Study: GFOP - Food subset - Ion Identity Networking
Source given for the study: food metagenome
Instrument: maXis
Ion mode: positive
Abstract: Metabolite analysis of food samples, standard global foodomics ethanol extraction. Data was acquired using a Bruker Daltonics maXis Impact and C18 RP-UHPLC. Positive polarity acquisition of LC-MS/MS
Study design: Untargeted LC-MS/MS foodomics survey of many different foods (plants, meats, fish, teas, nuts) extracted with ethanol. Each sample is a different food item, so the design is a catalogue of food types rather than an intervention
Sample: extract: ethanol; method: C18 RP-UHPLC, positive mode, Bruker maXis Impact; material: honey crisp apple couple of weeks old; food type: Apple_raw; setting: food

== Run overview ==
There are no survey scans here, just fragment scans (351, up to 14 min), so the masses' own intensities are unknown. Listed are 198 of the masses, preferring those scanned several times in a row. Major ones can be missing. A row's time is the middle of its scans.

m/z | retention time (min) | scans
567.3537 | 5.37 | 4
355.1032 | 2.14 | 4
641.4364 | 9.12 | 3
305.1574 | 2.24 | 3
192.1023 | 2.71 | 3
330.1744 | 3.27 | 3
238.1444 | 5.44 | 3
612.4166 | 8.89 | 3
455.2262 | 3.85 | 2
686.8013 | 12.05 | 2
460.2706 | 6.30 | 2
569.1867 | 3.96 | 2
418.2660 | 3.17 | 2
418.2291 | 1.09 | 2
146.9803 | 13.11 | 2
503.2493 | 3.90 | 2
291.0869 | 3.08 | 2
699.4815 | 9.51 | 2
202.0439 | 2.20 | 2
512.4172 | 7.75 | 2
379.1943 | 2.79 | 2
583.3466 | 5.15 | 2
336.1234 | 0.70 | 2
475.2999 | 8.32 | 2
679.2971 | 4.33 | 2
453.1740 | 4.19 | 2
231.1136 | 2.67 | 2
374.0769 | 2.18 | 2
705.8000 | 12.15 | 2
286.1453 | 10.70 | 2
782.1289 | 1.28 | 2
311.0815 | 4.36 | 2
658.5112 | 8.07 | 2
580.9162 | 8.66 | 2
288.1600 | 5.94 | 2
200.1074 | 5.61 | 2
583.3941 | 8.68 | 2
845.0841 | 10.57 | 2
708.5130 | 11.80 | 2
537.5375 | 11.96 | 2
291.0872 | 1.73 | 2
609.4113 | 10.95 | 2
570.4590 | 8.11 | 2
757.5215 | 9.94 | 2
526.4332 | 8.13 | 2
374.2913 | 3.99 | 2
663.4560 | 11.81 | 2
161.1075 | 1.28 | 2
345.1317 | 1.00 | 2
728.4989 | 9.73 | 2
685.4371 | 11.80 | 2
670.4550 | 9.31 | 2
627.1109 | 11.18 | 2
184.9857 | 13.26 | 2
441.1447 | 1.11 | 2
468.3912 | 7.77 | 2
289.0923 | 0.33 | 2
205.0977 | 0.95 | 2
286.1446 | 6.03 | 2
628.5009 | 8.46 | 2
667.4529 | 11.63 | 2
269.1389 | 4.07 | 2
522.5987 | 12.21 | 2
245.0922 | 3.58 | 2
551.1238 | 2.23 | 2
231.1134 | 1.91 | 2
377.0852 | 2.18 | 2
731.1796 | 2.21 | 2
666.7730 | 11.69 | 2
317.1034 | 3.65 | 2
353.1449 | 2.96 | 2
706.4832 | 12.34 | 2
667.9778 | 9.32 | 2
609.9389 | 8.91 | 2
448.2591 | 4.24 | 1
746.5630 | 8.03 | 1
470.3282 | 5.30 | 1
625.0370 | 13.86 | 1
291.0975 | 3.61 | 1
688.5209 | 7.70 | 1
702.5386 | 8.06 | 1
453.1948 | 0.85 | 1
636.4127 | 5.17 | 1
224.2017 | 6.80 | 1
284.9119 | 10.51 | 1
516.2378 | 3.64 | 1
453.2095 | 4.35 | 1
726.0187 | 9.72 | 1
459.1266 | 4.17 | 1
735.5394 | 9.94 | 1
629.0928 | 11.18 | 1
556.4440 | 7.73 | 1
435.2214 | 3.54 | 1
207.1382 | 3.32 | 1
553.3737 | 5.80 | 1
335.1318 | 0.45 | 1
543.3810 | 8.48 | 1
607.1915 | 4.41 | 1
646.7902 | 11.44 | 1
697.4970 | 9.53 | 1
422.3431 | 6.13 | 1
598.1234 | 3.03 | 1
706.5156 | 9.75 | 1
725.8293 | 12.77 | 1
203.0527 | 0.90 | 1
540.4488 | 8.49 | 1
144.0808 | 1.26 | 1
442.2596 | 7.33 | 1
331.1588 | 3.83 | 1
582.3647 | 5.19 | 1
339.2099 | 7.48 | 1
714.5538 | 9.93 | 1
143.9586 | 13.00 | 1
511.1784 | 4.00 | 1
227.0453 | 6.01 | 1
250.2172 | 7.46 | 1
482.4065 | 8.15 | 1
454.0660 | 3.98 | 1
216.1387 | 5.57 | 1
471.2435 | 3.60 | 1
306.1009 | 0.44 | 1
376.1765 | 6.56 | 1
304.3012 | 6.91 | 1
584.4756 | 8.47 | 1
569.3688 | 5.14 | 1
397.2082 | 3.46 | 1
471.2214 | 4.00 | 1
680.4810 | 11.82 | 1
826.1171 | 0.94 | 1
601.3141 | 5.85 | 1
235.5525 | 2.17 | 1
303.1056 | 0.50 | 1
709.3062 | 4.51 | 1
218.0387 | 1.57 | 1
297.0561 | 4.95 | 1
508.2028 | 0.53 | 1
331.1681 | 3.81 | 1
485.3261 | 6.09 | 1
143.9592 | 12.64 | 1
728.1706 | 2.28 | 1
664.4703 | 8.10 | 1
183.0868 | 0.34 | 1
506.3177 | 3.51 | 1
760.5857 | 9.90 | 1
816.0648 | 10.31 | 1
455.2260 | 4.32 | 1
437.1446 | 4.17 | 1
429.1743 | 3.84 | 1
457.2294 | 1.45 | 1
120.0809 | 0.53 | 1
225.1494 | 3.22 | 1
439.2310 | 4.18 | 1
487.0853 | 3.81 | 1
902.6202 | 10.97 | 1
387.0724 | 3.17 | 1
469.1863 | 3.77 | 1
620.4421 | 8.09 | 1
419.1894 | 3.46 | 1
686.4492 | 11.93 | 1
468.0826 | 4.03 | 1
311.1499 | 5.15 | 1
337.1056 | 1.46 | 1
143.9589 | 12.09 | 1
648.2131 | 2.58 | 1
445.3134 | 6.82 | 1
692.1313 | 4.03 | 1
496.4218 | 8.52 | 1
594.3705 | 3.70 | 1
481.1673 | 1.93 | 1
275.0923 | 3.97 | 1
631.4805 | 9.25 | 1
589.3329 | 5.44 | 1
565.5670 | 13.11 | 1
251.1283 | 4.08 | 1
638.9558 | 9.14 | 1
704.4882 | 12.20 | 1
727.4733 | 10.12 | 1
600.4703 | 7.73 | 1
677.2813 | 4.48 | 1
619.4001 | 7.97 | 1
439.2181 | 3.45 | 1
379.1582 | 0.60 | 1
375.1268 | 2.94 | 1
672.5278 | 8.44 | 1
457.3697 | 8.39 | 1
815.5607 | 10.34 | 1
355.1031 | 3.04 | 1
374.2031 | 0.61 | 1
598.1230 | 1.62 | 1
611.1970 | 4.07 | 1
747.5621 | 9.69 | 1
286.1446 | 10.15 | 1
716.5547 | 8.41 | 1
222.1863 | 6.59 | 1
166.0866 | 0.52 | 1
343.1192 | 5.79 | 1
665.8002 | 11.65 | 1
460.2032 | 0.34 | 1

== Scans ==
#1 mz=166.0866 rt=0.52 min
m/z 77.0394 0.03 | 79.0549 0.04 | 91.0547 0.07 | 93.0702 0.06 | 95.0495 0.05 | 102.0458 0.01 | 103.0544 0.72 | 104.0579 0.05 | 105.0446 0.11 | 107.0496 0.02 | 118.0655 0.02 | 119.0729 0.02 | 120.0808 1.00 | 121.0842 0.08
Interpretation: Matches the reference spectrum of Phenylalanine. Formula C9H11NO2, ion [M+H]+, structure NC(Cc1ccccc1)C(=O)O.
Peaks: 120.0808: C8H10N+ phenylalanine immonium | 118.0655: C8H8N+ (CH4O2 lost) | 103.0544: C8H7+ (CH5NO2 lost) | 95.0495: C6H7O+ (C3H5NO lost) | 93.0702: C7H9+ (*Cc1ccccc1) | 91.0547: C7H7+ benzyl/tropylium | 79.0549: C6H7+ (*c1ccccc1)

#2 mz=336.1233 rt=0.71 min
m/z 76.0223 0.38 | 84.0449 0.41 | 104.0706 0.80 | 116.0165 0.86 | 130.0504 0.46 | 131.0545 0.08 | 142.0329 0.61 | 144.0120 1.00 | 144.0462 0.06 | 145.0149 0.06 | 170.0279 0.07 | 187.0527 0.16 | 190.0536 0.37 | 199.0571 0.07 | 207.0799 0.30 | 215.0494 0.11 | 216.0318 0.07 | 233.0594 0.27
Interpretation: [M+H]+ of C12H21N3O6S; probably Glutathione ethyl ester, CCOC(=O)CNC(=O)C(CS)NC(=O)CCC(N)C(=O)O or a near isomer.
Peaks: 233.0594: C8H13N2O4S+ | 215.0494: C8H11N2O3S+ | 207.0799: C7H15N2O3S+ | 190.0536: C7H12NO3S+ | 170.0279: C7H8NO2S+ | 144.0120: C5H6NO2S+ | 142.0329: C6H8NOS+ | 130.0504: C5H8NO3+ | 116.0165: C4H6NOS+ | 104.0706: C4H10NO2+ | 84.0449: C4H6NO+ | 76.0223: C2H6NS+

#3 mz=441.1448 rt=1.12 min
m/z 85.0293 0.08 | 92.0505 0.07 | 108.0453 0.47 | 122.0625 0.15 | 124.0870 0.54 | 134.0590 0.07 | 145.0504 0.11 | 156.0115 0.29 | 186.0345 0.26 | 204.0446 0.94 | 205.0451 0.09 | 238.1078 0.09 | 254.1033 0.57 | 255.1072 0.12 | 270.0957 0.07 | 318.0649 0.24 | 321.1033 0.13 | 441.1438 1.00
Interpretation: Likely Cc1cc(C)nc(NS(=O)(=O)c2ccc(NC3OC(CO)C(O)C(O)C3O)cc2)n1 (C18H24N4O7S, [M+H]+).
Chance of each structure for C18H24N4O7S [M+H]+: Cc1cc(C)nc(NS(=O)(=O)c2ccc(NC3OC(CO)C(O)C(O)C3O)cc2)n1: 0.76 | not listed: 0.24
Peaks: 441.1438: C18H25N4O7S+ (precursor) | 318.0649: C12H16NO7S+ (*S(=O)(=O)c1ccc(NC2OC(CO)C(O)C(O)C2O)cc1) | 270.0957: C16H16NOS+ | 254.1033: C12H16NO5+ (*c1ccc(NC2OC(CO)C(O)C(O)C2O)cc1) | 238.1078: C12H16NO4+ | 156.0115: C6H6NO2S+ | 124.0870: C6H10N3+ (*Nc1nc(C)cc(C)n1) | 108.0453: C6H6NO+ | 92.0505: C6H6N+ | 85.0293: C4H5O2+

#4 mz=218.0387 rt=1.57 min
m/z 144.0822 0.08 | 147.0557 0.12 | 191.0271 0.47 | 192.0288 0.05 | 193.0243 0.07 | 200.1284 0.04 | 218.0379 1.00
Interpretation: Likely 5-Hydroxythiabendazole, Oc1ccc2nc(-c3cscn3)[nH]c2c1 (C10H7N3OS, [M+H]+).
Chance of each structure for C10H7N3OS [M+H]+: 5-Hydroxythiabendazole, Oc1ccc2nc(-c3cscn3)[nH]c2c1: 0.80 | 2-(1,3-thiazol-4-yl)-1H-benzimidazol-4-ol, Oc1cccc2[nH]c(-c3cscn3)nc12: 0.05 | not listed: 0.15
Peaks: 218.0379: C10H8N3OS+ (precursor) | 191.0271: C9H7N2OS+ (HCN lost) | 147.0557: C8H7N2O+ (C2HNS lost)

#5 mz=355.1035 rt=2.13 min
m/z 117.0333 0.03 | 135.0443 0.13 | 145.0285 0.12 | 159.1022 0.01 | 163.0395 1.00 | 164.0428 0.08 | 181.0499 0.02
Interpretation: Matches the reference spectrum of Chlorogenic Acid. Formula C16H18O9, ion [M+H]+, structure O=C(C=Cc1ccc(O)c(O)c1)OC1CC(O)(C(=O)O)CC(O)C1O. Ambiguous: Cryptochlorogenic acid (O=C(C=Cc1ccc(O)c(O)c1)OC1C(O)CC(O)(C(=O)O)CC1O) fits too.
Peaks: 163.0395: C9H7O3+ | 145.0285: C9H5O2+ | 135.0443: C8H7O2+ | 117.0333: C8H5O+

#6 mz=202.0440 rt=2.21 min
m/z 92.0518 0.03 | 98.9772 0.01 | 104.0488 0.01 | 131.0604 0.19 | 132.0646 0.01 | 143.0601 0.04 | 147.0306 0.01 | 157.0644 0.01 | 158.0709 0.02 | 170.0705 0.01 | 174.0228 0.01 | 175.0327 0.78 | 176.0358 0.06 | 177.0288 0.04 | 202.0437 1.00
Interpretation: [M+H]+, C10H7N3S, c1ccc2[nH]c(-c3cscn3)nc2c1, Thiabendazole [level 2] Stereochemistry is not determined.
Peaks: 202.0437: C10H8N3S+ (precursor) | 175.0327: C9H7N2S+ (HCN lost) | 158.0709: C9H8N3+ (CS lost) | 143.0601: C9H7N2+ (CHNS lost) | 131.0604: C8H7N2+ (C2HNS lost)

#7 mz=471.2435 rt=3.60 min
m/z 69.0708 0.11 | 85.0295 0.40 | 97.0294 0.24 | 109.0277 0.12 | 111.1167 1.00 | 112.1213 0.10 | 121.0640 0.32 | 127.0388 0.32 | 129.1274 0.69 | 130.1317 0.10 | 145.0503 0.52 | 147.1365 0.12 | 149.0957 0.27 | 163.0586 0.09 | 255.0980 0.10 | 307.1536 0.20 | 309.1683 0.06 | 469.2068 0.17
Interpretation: Tentatively CC(C)CCC(O)CCOC1OC(CO)C(O)C(O)C1OC1OC(CO)C(O)C(O)C1O or a related isomer (C20H38O12, [M+H]+).
Peaks: 149.0957: C10H13O+ | 145.0503: C6H9O4+ | 129.1274: C8H17O+ | 127.0388: C6H7O3+ | 111.1167: C8H15+ | 109.0277: C6H5O2+ | 97.0294: C5H5O2+ | 85.0295: C4H5O2+ | 69.0708: C5H9+

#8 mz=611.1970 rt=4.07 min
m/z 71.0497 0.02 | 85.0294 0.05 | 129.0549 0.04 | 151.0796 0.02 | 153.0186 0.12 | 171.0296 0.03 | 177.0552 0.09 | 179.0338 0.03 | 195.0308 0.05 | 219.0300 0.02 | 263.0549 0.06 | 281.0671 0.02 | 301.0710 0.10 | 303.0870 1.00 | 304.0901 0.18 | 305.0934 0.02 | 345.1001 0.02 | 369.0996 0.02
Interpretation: Tentatively Hesperidin, COc1ccc(C2CC(=O)c3c(O)cc(OC4OC(COC5OC(C)C(O)C(O)C5O)C(O)C(O)C4O)cc3O2)cc1O or a related isomer (C28H34O15, [M+H]+). Class: Flavonoids.
Peaks: 303.0870: C16H15O6+ | 301.0710: C16H13O6+ | 263.0549: C13H11O6+ | 177.0552: C10H9O3+ | 153.0186: C7H5O4+ | 129.0549: C6H9O3+ | 85.0294: C4H5O2+

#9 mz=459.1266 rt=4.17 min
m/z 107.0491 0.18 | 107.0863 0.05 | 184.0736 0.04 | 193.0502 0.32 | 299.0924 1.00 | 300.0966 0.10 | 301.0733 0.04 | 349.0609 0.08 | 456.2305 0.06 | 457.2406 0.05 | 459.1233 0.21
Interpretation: Tentatively Phloridzin, O=C(CCc1ccc(O)cc1)c1c(O)cc(O)cc1OC1OC(CO)C(O)C(O)C1O or a related isomer (C21H24O10, [M+Na]+). This ion alone may not settle the call.
Peaks: 459.1233: C21H24NaO10+ (precursor) | 299.0924: C17H15O5+ | 193.0502: C10H9O4+ | 107.0863: C8H11+ | 107.0491: C7H7O+

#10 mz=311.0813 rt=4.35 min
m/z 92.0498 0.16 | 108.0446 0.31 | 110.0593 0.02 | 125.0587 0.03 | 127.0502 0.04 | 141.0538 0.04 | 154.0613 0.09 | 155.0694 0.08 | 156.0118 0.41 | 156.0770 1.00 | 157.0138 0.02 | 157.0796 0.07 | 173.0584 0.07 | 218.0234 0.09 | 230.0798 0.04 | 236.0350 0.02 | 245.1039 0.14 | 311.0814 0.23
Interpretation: Likely Sulfadimethoxine, COc1cc(NS(=O)(=O)c2ccc(N)cc2)nc(OC)n1 (C12H14N4O4S, [M+H]+).
Chance of each structure for C12H14N4O4S [M+H]+: Sulfadimethoxine, COc1cc(NS(=O)(=O)c2ccc(N)cc2)nc(OC)n1: 0.79 | sulphamoprine, COc1cc(OC)nc(NS(=O)(=O)c2ccc(N)cc2)n1: 0.09 | Sulfadoxine, COc1ncnc(NS(=O)(=O)c2ccc(N)cc2)c1OC: 0.05 | not listed: 0.07
Peaks: 311.0814: C12H15N4O4S+ (precursor) | 245.1039: C12H13N4O2+ (H2O2S lost) | 218.0234: C6H8N3O4S+ (*S(=O)(=O)Nc1cc(OC)nc(OC)n1) | 156.0770: C6H10N3O2+ (*Nc1cc(OC)nc(OC)n1) | 156.0118: C6H6NO2S+ (*S(=O)(=O)c1ccc(N)cc1) | 154.0613: C6H8N3O2+ (*Nc1cc(OC)nc(OC)n1) | 127.0502: C5H7N2O2+ | 108.0446: C6H6NO+ | 92.0498: C6H6N+ (*c1ccc(N)cc1)

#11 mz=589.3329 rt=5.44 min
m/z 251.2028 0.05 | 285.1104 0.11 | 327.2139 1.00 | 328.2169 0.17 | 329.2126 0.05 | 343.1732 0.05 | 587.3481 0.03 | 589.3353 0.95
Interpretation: Tentatively CC1(CO)C2CC3(C(C=O)CCC13)C(OC(=O)CCCCCCCC(O)C(O)CCCCCCO)C=C2C(=O)O or a related isomer (C31H50O9, [M+Na]+).
Peaks: 589.3353: C31H50NaO9+ (precursor) | 343.1732: C15H28NaO7+ | 329.2126: C21H29O3+ | 327.2139: C16H32NaO5+ | 285.1104: C15H18NaO4+

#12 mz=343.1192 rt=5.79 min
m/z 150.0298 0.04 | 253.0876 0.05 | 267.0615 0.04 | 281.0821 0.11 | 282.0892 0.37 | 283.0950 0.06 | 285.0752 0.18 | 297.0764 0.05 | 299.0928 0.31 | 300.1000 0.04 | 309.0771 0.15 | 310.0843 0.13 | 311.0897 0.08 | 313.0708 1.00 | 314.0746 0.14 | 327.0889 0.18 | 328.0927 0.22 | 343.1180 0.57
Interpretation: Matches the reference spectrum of Scutellarein tetramethyl ether. Formula C19H18O6, ion [M+H]+, structure COc1ccc(-c2cc(=O)c3c(OC)c(OC)c(OC)cc3o2)cc1.
Peaks: 343.1180: C19H19O6+ (precursor) | 313.0708: C17H13O6+ (C2H6 lost) | 310.0843: C18H14O5+• | 309.0771: C18H13O5+ | 299.0928: C17H15O5+ (C2H4O lost) | 297.0764: C17H13O5+ (C2H6O lost) | 282.0892: C17H14O4+• | 281.0821: C17H13O4+ (C2H6O2 lost)

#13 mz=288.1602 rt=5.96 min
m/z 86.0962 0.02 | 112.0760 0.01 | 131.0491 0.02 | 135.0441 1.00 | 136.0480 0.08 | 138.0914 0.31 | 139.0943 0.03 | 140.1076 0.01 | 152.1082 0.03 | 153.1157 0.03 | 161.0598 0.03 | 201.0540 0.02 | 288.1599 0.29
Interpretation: Putatively Piperanine (C17H21NO3, [M+H]+): O=C(C=CCCc1ccc2c(c1)OCO2)N1CCCCC1 A positional isomer or stereoisomer could give the same spectrum.
Peaks: 288.1599: C17H22NO3+ (precursor) | 161.0598: C10H9O2+ | 152.1082: C9H14NO+ (*CC=CC(=O)N1CCCCC1) | 140.1076: C8H14NO+ (*C=CC(=O)N1CCCCC1) | 138.0914: C8H12NO+ (*C=CC(=O)N1CCCCC1) | 135.0441: C8H7O2+ methylenedioxybenzyl or methoxybenzoyl | 131.0491: C9H7O+

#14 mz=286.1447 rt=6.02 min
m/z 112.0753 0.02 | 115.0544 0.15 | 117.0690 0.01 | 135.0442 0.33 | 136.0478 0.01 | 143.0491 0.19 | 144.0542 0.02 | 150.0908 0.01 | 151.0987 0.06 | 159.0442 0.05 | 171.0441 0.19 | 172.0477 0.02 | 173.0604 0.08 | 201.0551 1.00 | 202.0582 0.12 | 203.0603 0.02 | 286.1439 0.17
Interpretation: [M+H]+, C17H19NO3, O=C(C=CC=Cc1ccc2c(c1)OCO2)N1CCCCC1, Piperine [level 2] Stereochemistry is not determined.
Peaks: 286.1439: C17H20NO3+ (precursor) | 201.0551: C12H9O3+ (*C(=O)C=CC=Cc1ccc2c(c1)OCO2) | 173.0604: C11H9O2+ (*C=CC=Cc1ccc2c(c1)OCO2) | 171.0441: C11H7O2+ | 159.0442: C10H7O2+ | 150.0908: C9H12NO+ | 143.0491: C10H7O+ | 135.0442: C8H7O2+ | 115.0544: C9H7+ | 112.0753: C6H10NO+ (*C(=O)N1CCCCC1)

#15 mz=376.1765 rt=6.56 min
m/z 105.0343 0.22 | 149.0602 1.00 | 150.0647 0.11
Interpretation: Triethylene glycol dibenzoate, O=C(OCCOCCOCCOC(=O)c1ccccc1)c1ccccc1; C20H22O6, [M+NH4]+. No standard was run.
Chance of each structure for C20H22O6 [M+NH4]+: Triethylene glycol dibenzoate, O=C(OCCOCCOCCOC(=O)c1ccccc1)c1ccccc1: 0.97 | not listed: 0.03
Peaks: 149.0602: C9H9O2+ (*CCOC(=O)c1ccccc1) | 105.0343: C7H5O+ benzoyl

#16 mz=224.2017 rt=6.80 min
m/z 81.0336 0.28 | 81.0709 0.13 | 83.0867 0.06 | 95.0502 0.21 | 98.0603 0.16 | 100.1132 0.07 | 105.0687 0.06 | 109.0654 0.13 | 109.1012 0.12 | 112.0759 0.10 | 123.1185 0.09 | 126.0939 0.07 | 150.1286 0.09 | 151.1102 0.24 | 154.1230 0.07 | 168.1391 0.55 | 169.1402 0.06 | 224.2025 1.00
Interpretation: Likely the lipid FA 10:2 amide of isobutylamine (C14H25NO, [M+H]+).
Peaks: 224.2025: C14H26NO+ (precursor) | 168.1391: C10H18NO+ (C4H8 lost) | 154.1230: C9H16NO+ (C5H10 lost) | 150.1286: C10H16N+ (C4H10O lost) | 112.0759: C6H10NO+ | 109.1012: C8H13+ | 109.0654: C7H9O+ | 100.1132: C6H14N+ | 98.0603: C5H8NO+ | 95.0502: C6H7O+ | 83.0867: C6H11+ | 81.0709: C6H9+ | 81.0336: C5H5O+

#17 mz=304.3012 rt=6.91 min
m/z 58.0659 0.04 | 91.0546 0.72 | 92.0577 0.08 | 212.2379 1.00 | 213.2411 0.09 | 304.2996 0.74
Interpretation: [M]+ of C21H38N: Benzododecinium, CCCCCCCCCCCC[N+](C)(C)Cc1ccccc1, or an isomer much like it. Class: Benzene and substituted derivatives.
Peaks: 304.2996: C21H38N+ (precursor) | 212.2379: C14H30N+ (C7H8 lost) | 91.0546: C7H7+ | 58.0659: C3H8N+

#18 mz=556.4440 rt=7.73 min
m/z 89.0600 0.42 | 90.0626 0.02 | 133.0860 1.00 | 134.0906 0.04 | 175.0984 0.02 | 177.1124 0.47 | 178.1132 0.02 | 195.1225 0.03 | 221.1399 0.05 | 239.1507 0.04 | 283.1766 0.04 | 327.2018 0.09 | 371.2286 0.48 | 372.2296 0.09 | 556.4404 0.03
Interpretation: Tentatively Octaethylene glycol monododecyl ether, CCCCCCCCCCCCOCCOCCOCCOCCOCCOCCOCCOCCO or a related isomer (C28H58O9, [M+NH4]+).
Peaks: 556.4404: C28H62NO9+ (precursor) | 371.2286: C16H35O9+ | 327.2018: C14H31O8+ | 177.1124: C8H17O4+ | 133.0860: C6H13O3+ | 89.0600: C4H9O2+

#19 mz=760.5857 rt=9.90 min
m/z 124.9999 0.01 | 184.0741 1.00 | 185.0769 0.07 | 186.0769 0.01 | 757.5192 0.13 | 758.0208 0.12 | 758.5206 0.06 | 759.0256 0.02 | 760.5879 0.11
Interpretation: Lipid: PC 34:1 (C42H82NO8P, [M+H]+).
Peaks: 760.5879: C42H83NO8P+ (precursor) | 184.0741: C5H15NO4P+

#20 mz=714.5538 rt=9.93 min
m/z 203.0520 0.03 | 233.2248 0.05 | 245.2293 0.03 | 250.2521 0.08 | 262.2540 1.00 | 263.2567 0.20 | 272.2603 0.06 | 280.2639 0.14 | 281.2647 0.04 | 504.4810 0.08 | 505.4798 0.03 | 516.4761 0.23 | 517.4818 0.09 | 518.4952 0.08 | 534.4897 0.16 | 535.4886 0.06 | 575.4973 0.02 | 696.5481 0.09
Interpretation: A weak lead: HexCer 34:2;O3, C40H75NO9, [M+H]+.
Peaks: 535.4886: C38H63O+ | 534.4897: C34H64NO3+ | 518.4952: C34H64NO2+ | 280.2639: C18H34NO+ | 262.2540: C18H32N+

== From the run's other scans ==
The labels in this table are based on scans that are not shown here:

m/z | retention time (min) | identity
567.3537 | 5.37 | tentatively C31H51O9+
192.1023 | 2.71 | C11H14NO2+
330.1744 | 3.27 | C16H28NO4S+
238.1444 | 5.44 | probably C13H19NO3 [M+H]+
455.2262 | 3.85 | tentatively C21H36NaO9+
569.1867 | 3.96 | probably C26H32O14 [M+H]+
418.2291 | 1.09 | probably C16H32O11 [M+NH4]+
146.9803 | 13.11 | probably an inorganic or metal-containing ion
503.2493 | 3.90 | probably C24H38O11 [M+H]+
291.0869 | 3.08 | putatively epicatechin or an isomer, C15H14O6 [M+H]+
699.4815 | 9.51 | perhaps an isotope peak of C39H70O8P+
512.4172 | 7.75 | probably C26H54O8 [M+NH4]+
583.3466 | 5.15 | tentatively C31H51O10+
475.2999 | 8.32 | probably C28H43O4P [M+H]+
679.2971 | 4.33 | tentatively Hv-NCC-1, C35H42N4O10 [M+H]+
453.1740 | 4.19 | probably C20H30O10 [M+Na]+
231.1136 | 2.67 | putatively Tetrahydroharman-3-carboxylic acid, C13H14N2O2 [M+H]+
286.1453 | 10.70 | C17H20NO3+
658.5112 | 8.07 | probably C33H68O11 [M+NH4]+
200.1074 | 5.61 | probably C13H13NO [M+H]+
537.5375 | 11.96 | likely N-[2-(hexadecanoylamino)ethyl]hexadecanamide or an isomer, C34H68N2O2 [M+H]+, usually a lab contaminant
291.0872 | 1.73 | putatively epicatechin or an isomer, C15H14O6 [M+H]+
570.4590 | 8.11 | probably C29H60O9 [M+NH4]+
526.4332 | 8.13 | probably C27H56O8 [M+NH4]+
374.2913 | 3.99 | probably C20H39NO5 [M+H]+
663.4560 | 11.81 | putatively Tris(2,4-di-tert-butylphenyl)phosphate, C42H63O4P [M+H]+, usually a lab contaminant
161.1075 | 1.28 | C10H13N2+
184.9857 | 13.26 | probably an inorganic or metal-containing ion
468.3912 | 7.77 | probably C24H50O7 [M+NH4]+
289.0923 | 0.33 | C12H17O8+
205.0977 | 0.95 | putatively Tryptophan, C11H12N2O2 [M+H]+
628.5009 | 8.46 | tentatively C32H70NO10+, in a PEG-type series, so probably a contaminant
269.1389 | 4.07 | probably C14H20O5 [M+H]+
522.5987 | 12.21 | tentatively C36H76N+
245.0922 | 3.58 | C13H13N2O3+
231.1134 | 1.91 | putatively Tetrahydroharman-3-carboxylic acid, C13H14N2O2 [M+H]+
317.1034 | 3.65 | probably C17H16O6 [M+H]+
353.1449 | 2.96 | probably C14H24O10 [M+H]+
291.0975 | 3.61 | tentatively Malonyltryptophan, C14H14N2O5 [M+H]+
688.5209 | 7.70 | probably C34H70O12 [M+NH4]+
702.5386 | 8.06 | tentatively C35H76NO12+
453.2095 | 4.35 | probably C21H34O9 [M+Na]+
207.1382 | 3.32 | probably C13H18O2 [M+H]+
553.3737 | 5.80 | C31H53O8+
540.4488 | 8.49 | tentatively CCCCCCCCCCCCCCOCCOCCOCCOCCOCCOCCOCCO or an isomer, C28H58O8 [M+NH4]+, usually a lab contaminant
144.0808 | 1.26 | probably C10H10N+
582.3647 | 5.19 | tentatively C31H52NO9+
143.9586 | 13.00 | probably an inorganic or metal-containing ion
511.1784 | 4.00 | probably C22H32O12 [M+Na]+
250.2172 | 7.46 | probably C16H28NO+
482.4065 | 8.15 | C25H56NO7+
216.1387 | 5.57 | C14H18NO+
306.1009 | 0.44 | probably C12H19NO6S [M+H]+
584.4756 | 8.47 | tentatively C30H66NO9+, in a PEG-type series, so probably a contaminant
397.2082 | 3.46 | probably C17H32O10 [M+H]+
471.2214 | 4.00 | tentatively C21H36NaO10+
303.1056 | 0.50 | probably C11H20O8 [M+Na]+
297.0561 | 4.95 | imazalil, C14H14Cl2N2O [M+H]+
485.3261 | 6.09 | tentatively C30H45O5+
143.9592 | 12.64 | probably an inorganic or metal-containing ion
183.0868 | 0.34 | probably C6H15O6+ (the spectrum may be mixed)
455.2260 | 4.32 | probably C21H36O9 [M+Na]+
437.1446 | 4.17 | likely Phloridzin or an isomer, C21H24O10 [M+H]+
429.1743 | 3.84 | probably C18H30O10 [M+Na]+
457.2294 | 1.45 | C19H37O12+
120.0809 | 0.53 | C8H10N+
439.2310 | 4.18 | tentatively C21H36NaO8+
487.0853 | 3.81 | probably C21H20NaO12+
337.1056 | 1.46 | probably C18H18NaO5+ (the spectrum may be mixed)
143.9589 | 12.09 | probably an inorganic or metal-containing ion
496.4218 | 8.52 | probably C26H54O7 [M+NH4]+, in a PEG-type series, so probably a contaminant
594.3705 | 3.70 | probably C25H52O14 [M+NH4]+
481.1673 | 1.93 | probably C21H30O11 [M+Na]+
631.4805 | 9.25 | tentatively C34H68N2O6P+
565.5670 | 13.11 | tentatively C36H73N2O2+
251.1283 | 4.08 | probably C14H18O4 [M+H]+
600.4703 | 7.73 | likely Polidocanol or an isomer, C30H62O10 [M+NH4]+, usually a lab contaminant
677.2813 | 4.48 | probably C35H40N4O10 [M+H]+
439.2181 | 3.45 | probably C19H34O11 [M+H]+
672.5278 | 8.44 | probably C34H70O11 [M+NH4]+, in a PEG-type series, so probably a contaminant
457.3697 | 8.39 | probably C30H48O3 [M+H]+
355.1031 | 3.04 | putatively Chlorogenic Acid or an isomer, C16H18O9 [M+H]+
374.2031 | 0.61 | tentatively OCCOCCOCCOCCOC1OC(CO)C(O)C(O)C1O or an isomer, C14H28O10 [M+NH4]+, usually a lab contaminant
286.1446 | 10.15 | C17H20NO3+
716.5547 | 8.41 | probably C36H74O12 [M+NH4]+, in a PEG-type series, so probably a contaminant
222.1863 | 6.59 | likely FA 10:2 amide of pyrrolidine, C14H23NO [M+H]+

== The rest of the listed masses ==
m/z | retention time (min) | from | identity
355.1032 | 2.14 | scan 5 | putatively Chlorogenic Acid or an isomer, C16H18O9 [M+H]+
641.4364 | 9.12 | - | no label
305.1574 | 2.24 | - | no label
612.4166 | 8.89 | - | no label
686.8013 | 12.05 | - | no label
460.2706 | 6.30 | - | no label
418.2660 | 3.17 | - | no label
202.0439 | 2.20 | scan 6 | putatively Thiabendazole, C10H7N3S [M+H]+
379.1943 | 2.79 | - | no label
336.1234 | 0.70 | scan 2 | likely Glutathione ethyl ester or an isomer, C12H21N3O6S [M+H]+
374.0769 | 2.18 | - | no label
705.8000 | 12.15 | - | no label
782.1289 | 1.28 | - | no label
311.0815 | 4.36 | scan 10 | likely Sulfadimethoxine, C12H14N4O4S [M+H]+, often an added standard
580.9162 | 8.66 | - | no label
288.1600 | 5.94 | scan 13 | putatively Piperanine, C17H21NO3 [M+H]+
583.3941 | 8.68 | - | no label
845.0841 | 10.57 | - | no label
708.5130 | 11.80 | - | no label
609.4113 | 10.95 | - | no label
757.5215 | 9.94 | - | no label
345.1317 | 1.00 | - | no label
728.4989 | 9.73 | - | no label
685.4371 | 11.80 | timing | probably [M+Na]+ of the molecule that gives 663.4560 (putatively Tris(2,4-di-tert-butylphenyl)phosphate), usually a lab contaminant
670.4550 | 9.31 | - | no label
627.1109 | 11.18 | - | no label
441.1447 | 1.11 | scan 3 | likely Cc1cc(C)nc(NS(=O)(=O)c2ccc(NC3OC(CO)C(O)C(O)C3O)cc2)n1, C18H24N4O7S [M+H]+
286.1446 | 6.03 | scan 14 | putatively Piperine, C17H19NO3 [M+H]+
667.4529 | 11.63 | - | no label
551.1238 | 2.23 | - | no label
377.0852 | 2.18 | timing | probably [M+Na]+ of the molecule that gives 355.1032 (putatively Chlorogenic Acid or an isomer)
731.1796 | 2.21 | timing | probably [2M+Na]+ of the molecule that gives 355.1032 (putatively Chlorogenic Acid or an isomer)
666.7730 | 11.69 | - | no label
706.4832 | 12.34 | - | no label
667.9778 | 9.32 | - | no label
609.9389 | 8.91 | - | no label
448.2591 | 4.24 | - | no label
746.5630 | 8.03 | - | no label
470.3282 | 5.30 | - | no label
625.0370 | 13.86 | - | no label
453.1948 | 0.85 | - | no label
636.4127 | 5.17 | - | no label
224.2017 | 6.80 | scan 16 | likely FA 10:2 amide of isobutylamine, C14H25NO [M+H]+
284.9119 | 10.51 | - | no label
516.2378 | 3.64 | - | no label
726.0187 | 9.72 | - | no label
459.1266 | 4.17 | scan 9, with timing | probably [M+Na]+ of the molecule that gives 437.1446 (likely Phloridzin or an isomer)
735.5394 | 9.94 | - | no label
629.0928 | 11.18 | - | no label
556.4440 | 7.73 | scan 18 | tentatively Octaethylene glycol monododecyl ether or an isomer, C28H58O9 [M+NH4]+, usually a lab contaminant
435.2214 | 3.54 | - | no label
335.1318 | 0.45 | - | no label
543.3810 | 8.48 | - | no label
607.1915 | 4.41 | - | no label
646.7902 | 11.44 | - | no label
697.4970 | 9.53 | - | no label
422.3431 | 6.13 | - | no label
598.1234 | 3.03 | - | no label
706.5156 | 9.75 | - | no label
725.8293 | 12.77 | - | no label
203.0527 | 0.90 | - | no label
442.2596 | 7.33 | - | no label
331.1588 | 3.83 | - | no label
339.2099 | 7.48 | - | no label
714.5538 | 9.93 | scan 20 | tentatively HexCer 34:2;O3, C40H75NO9 [M+H]+
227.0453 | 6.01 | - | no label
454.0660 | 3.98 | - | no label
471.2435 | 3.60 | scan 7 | tentatively CC(C)CCC(O)CCOC1OC(CO)C(O)C(O)C1OC1OC(CO)C(O)C(O)C1O or an isomer, C20H38O12 [M+H]+
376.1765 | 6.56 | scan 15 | Triethylene glycol dibenzoate, C20H22O6 [M+NH4]+, usually a lab contaminant
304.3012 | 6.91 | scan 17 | Benzododecinium or an isomer, C21H38N [M]+, usually a lab contaminant
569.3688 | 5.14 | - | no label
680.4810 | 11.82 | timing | probably [M+NH4]+ of the molecule that gives 663.4560 (putatively Tris(2,4-di-tert-butylphenyl)phosphate), usually a lab contaminant
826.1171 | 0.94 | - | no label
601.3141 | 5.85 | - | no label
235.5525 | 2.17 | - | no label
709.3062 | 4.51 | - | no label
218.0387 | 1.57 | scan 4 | likely 5-Hydroxythiabendazole, C10H7N3OS [M+H]+
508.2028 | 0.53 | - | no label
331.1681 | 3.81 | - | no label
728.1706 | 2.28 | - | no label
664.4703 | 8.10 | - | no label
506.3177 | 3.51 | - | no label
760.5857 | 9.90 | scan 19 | PC 34:1, C42H82NO8P [M+H]+
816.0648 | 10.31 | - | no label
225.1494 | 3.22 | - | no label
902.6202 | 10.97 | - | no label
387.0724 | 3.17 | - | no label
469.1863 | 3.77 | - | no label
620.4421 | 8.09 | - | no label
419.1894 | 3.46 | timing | probably [M+Na]+ of the molecule that gives 397.2082 (C17H32O10)
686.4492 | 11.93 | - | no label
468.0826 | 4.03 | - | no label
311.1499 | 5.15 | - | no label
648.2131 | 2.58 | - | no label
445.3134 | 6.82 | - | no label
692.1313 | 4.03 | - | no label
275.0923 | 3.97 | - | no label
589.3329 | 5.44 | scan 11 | tentatively CC1(CO)C2CC3(C(C=O)CCC13)C(OC(=O)CCCCCCCC(O)C(O)CCCCCCO)C=C2C(=O)O or an isomer, C31H50O9 [M+Na]+
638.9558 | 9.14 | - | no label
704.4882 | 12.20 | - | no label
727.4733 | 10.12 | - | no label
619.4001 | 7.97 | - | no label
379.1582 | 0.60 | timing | probably [M+Na]+ of the molecule that gives 374.2031 (tentatively OCCOCCOCCOCCOC1OC(CO)C(O)C(O)C1O or an isomer), usually a lab contaminant
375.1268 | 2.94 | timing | probably [M+Na]+ of the molecule that gives 353.1449 (C14H24O10)
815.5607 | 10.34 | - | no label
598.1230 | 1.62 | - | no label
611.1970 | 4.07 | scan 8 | tentatively Hesperidin or an isomer, C28H34O15 [M+H]+
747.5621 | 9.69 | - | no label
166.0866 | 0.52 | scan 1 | putatively Phenylalanine, C9H11NO2 [M+H]+
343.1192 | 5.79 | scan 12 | putatively Scutellarein tetramethyl ether, C19H18O6 [M+H]+
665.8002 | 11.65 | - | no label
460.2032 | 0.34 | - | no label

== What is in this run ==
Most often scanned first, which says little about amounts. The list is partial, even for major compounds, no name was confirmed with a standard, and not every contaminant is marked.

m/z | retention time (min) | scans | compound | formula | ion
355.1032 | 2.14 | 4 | putatively Chlorogenic Acid or an isomer | C16H18O9 | [M+H]+
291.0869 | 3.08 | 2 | putatively epicatechin or an isomer | C15H14O6 | [M+H]+
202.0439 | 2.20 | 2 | putatively Thiabendazole | C10H7N3S | [M+H]+
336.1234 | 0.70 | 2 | likely Glutathione ethyl ester or an isomer | C12H21N3O6S | [M+H]+
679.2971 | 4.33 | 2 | tentatively Hv-NCC-1 | C35H42N4O10 | [M+H]+
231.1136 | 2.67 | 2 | putatively Tetrahydroharman-3-carboxylic acid | C13H14N2O2 | [M+H]+
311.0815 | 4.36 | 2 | likely Sulfadimethoxine, often an added standard | C12H14N4O4S | [M+H]+
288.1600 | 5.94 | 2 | putatively Piperanine | C17H21NO3 | [M+H]+
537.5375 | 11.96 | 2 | likely N-[2-(hexadecanoylamino)ethyl]hexadecanamide or an isomer, usually a lab contaminant | C34H68N2O2 | [M+H]+
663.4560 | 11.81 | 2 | putatively Tris(2,4-di-tert-butylphenyl)phosphate, usually a lab contaminant | C42H63O4P | [M+H]+
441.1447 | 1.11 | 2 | likely Cc1cc(C)nc(NS(=O)(=O)c2ccc(NC3OC(CO)C(O)C(O)C3O)cc2)n1 | C18H24N4O7S | [M+H]+
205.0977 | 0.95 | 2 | putatively Tryptophan | C11H12N2O2 | [M+H]+
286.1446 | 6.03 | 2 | putatively Piperine | C17H19NO3 | [M+H]+
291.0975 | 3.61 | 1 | tentatively Malonyltryptophan | C14H14N2O5 | [M+H]+
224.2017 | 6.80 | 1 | likely FA 10:2 amide of isobutylamine | C14H25NO | [M+H]+
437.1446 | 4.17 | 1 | likely Phloridzin or an isomer | C21H24O10 | [M+H]+
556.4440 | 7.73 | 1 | tentatively Octaethylene glycol monododecyl ether or an isomer, usually a lab contaminant | C28H58O9 | [M+NH4]+
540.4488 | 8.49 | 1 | tentatively CCCCCCCCCCCCCCOCCOCCOCCOCCOCCOCCOCCO or an isomer, usually a lab contaminant | C28H58O8 | [M+NH4]+
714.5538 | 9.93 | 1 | tentatively HexCer 34:2;O3 | C40H75NO9 | [M+H]+
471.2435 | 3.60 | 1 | tentatively CC(C)CCC(O)CCOC1OC(CO)C(O)C(O)C1OC1OC(CO)C(O)C(O)C1O or an isomer | C20H38O12 | [M+H]+
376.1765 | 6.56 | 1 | Triethylene glycol dibenzoate, usually a lab contaminant | C20H22O6 | [M+NH4]+
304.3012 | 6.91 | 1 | Benzododecinium or an isomer, usually a lab contaminant | C21H38N | [M]+
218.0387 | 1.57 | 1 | likely 5-Hydroxythiabendazole | C10H7N3OS | [M+H]+
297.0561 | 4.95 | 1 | imazalil | C14H14Cl2N2O | [M+H]+
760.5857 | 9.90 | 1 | PC 34:1 | C42H82NO8P | [M+H]+
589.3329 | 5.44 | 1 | tentatively CC1(CO)C2CC3(C(C=O)CCC13)C(OC(=O)CCCCCCCC(O)C(O)CCCCCCO)C=C2C(=O)O or an isomer | C31H50O9 | [M+Na]+
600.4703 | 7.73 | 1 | likely Polidocanol or an isomer, usually a lab contaminant | C30H62O10 | [M+NH4]+
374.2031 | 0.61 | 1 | tentatively OCCOCCOCCOCCOC1OC(CO)C(O)C(O)C1O or an isomer, usually a lab contaminant | C14H28O10 | [M+NH4]+
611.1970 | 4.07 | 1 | tentatively Hesperidin or an isomer | C28H34O15 | [M+H]+
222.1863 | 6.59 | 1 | likely FA 10:2 amide of pyrrolidine | C14H23NO | [M+H]+
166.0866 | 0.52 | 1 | putatively Phenylalanine | C9H11NO2 | [M+H]+
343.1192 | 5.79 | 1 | putatively Scutellarein tetramethyl ether | C19H18O6 | [M+H]+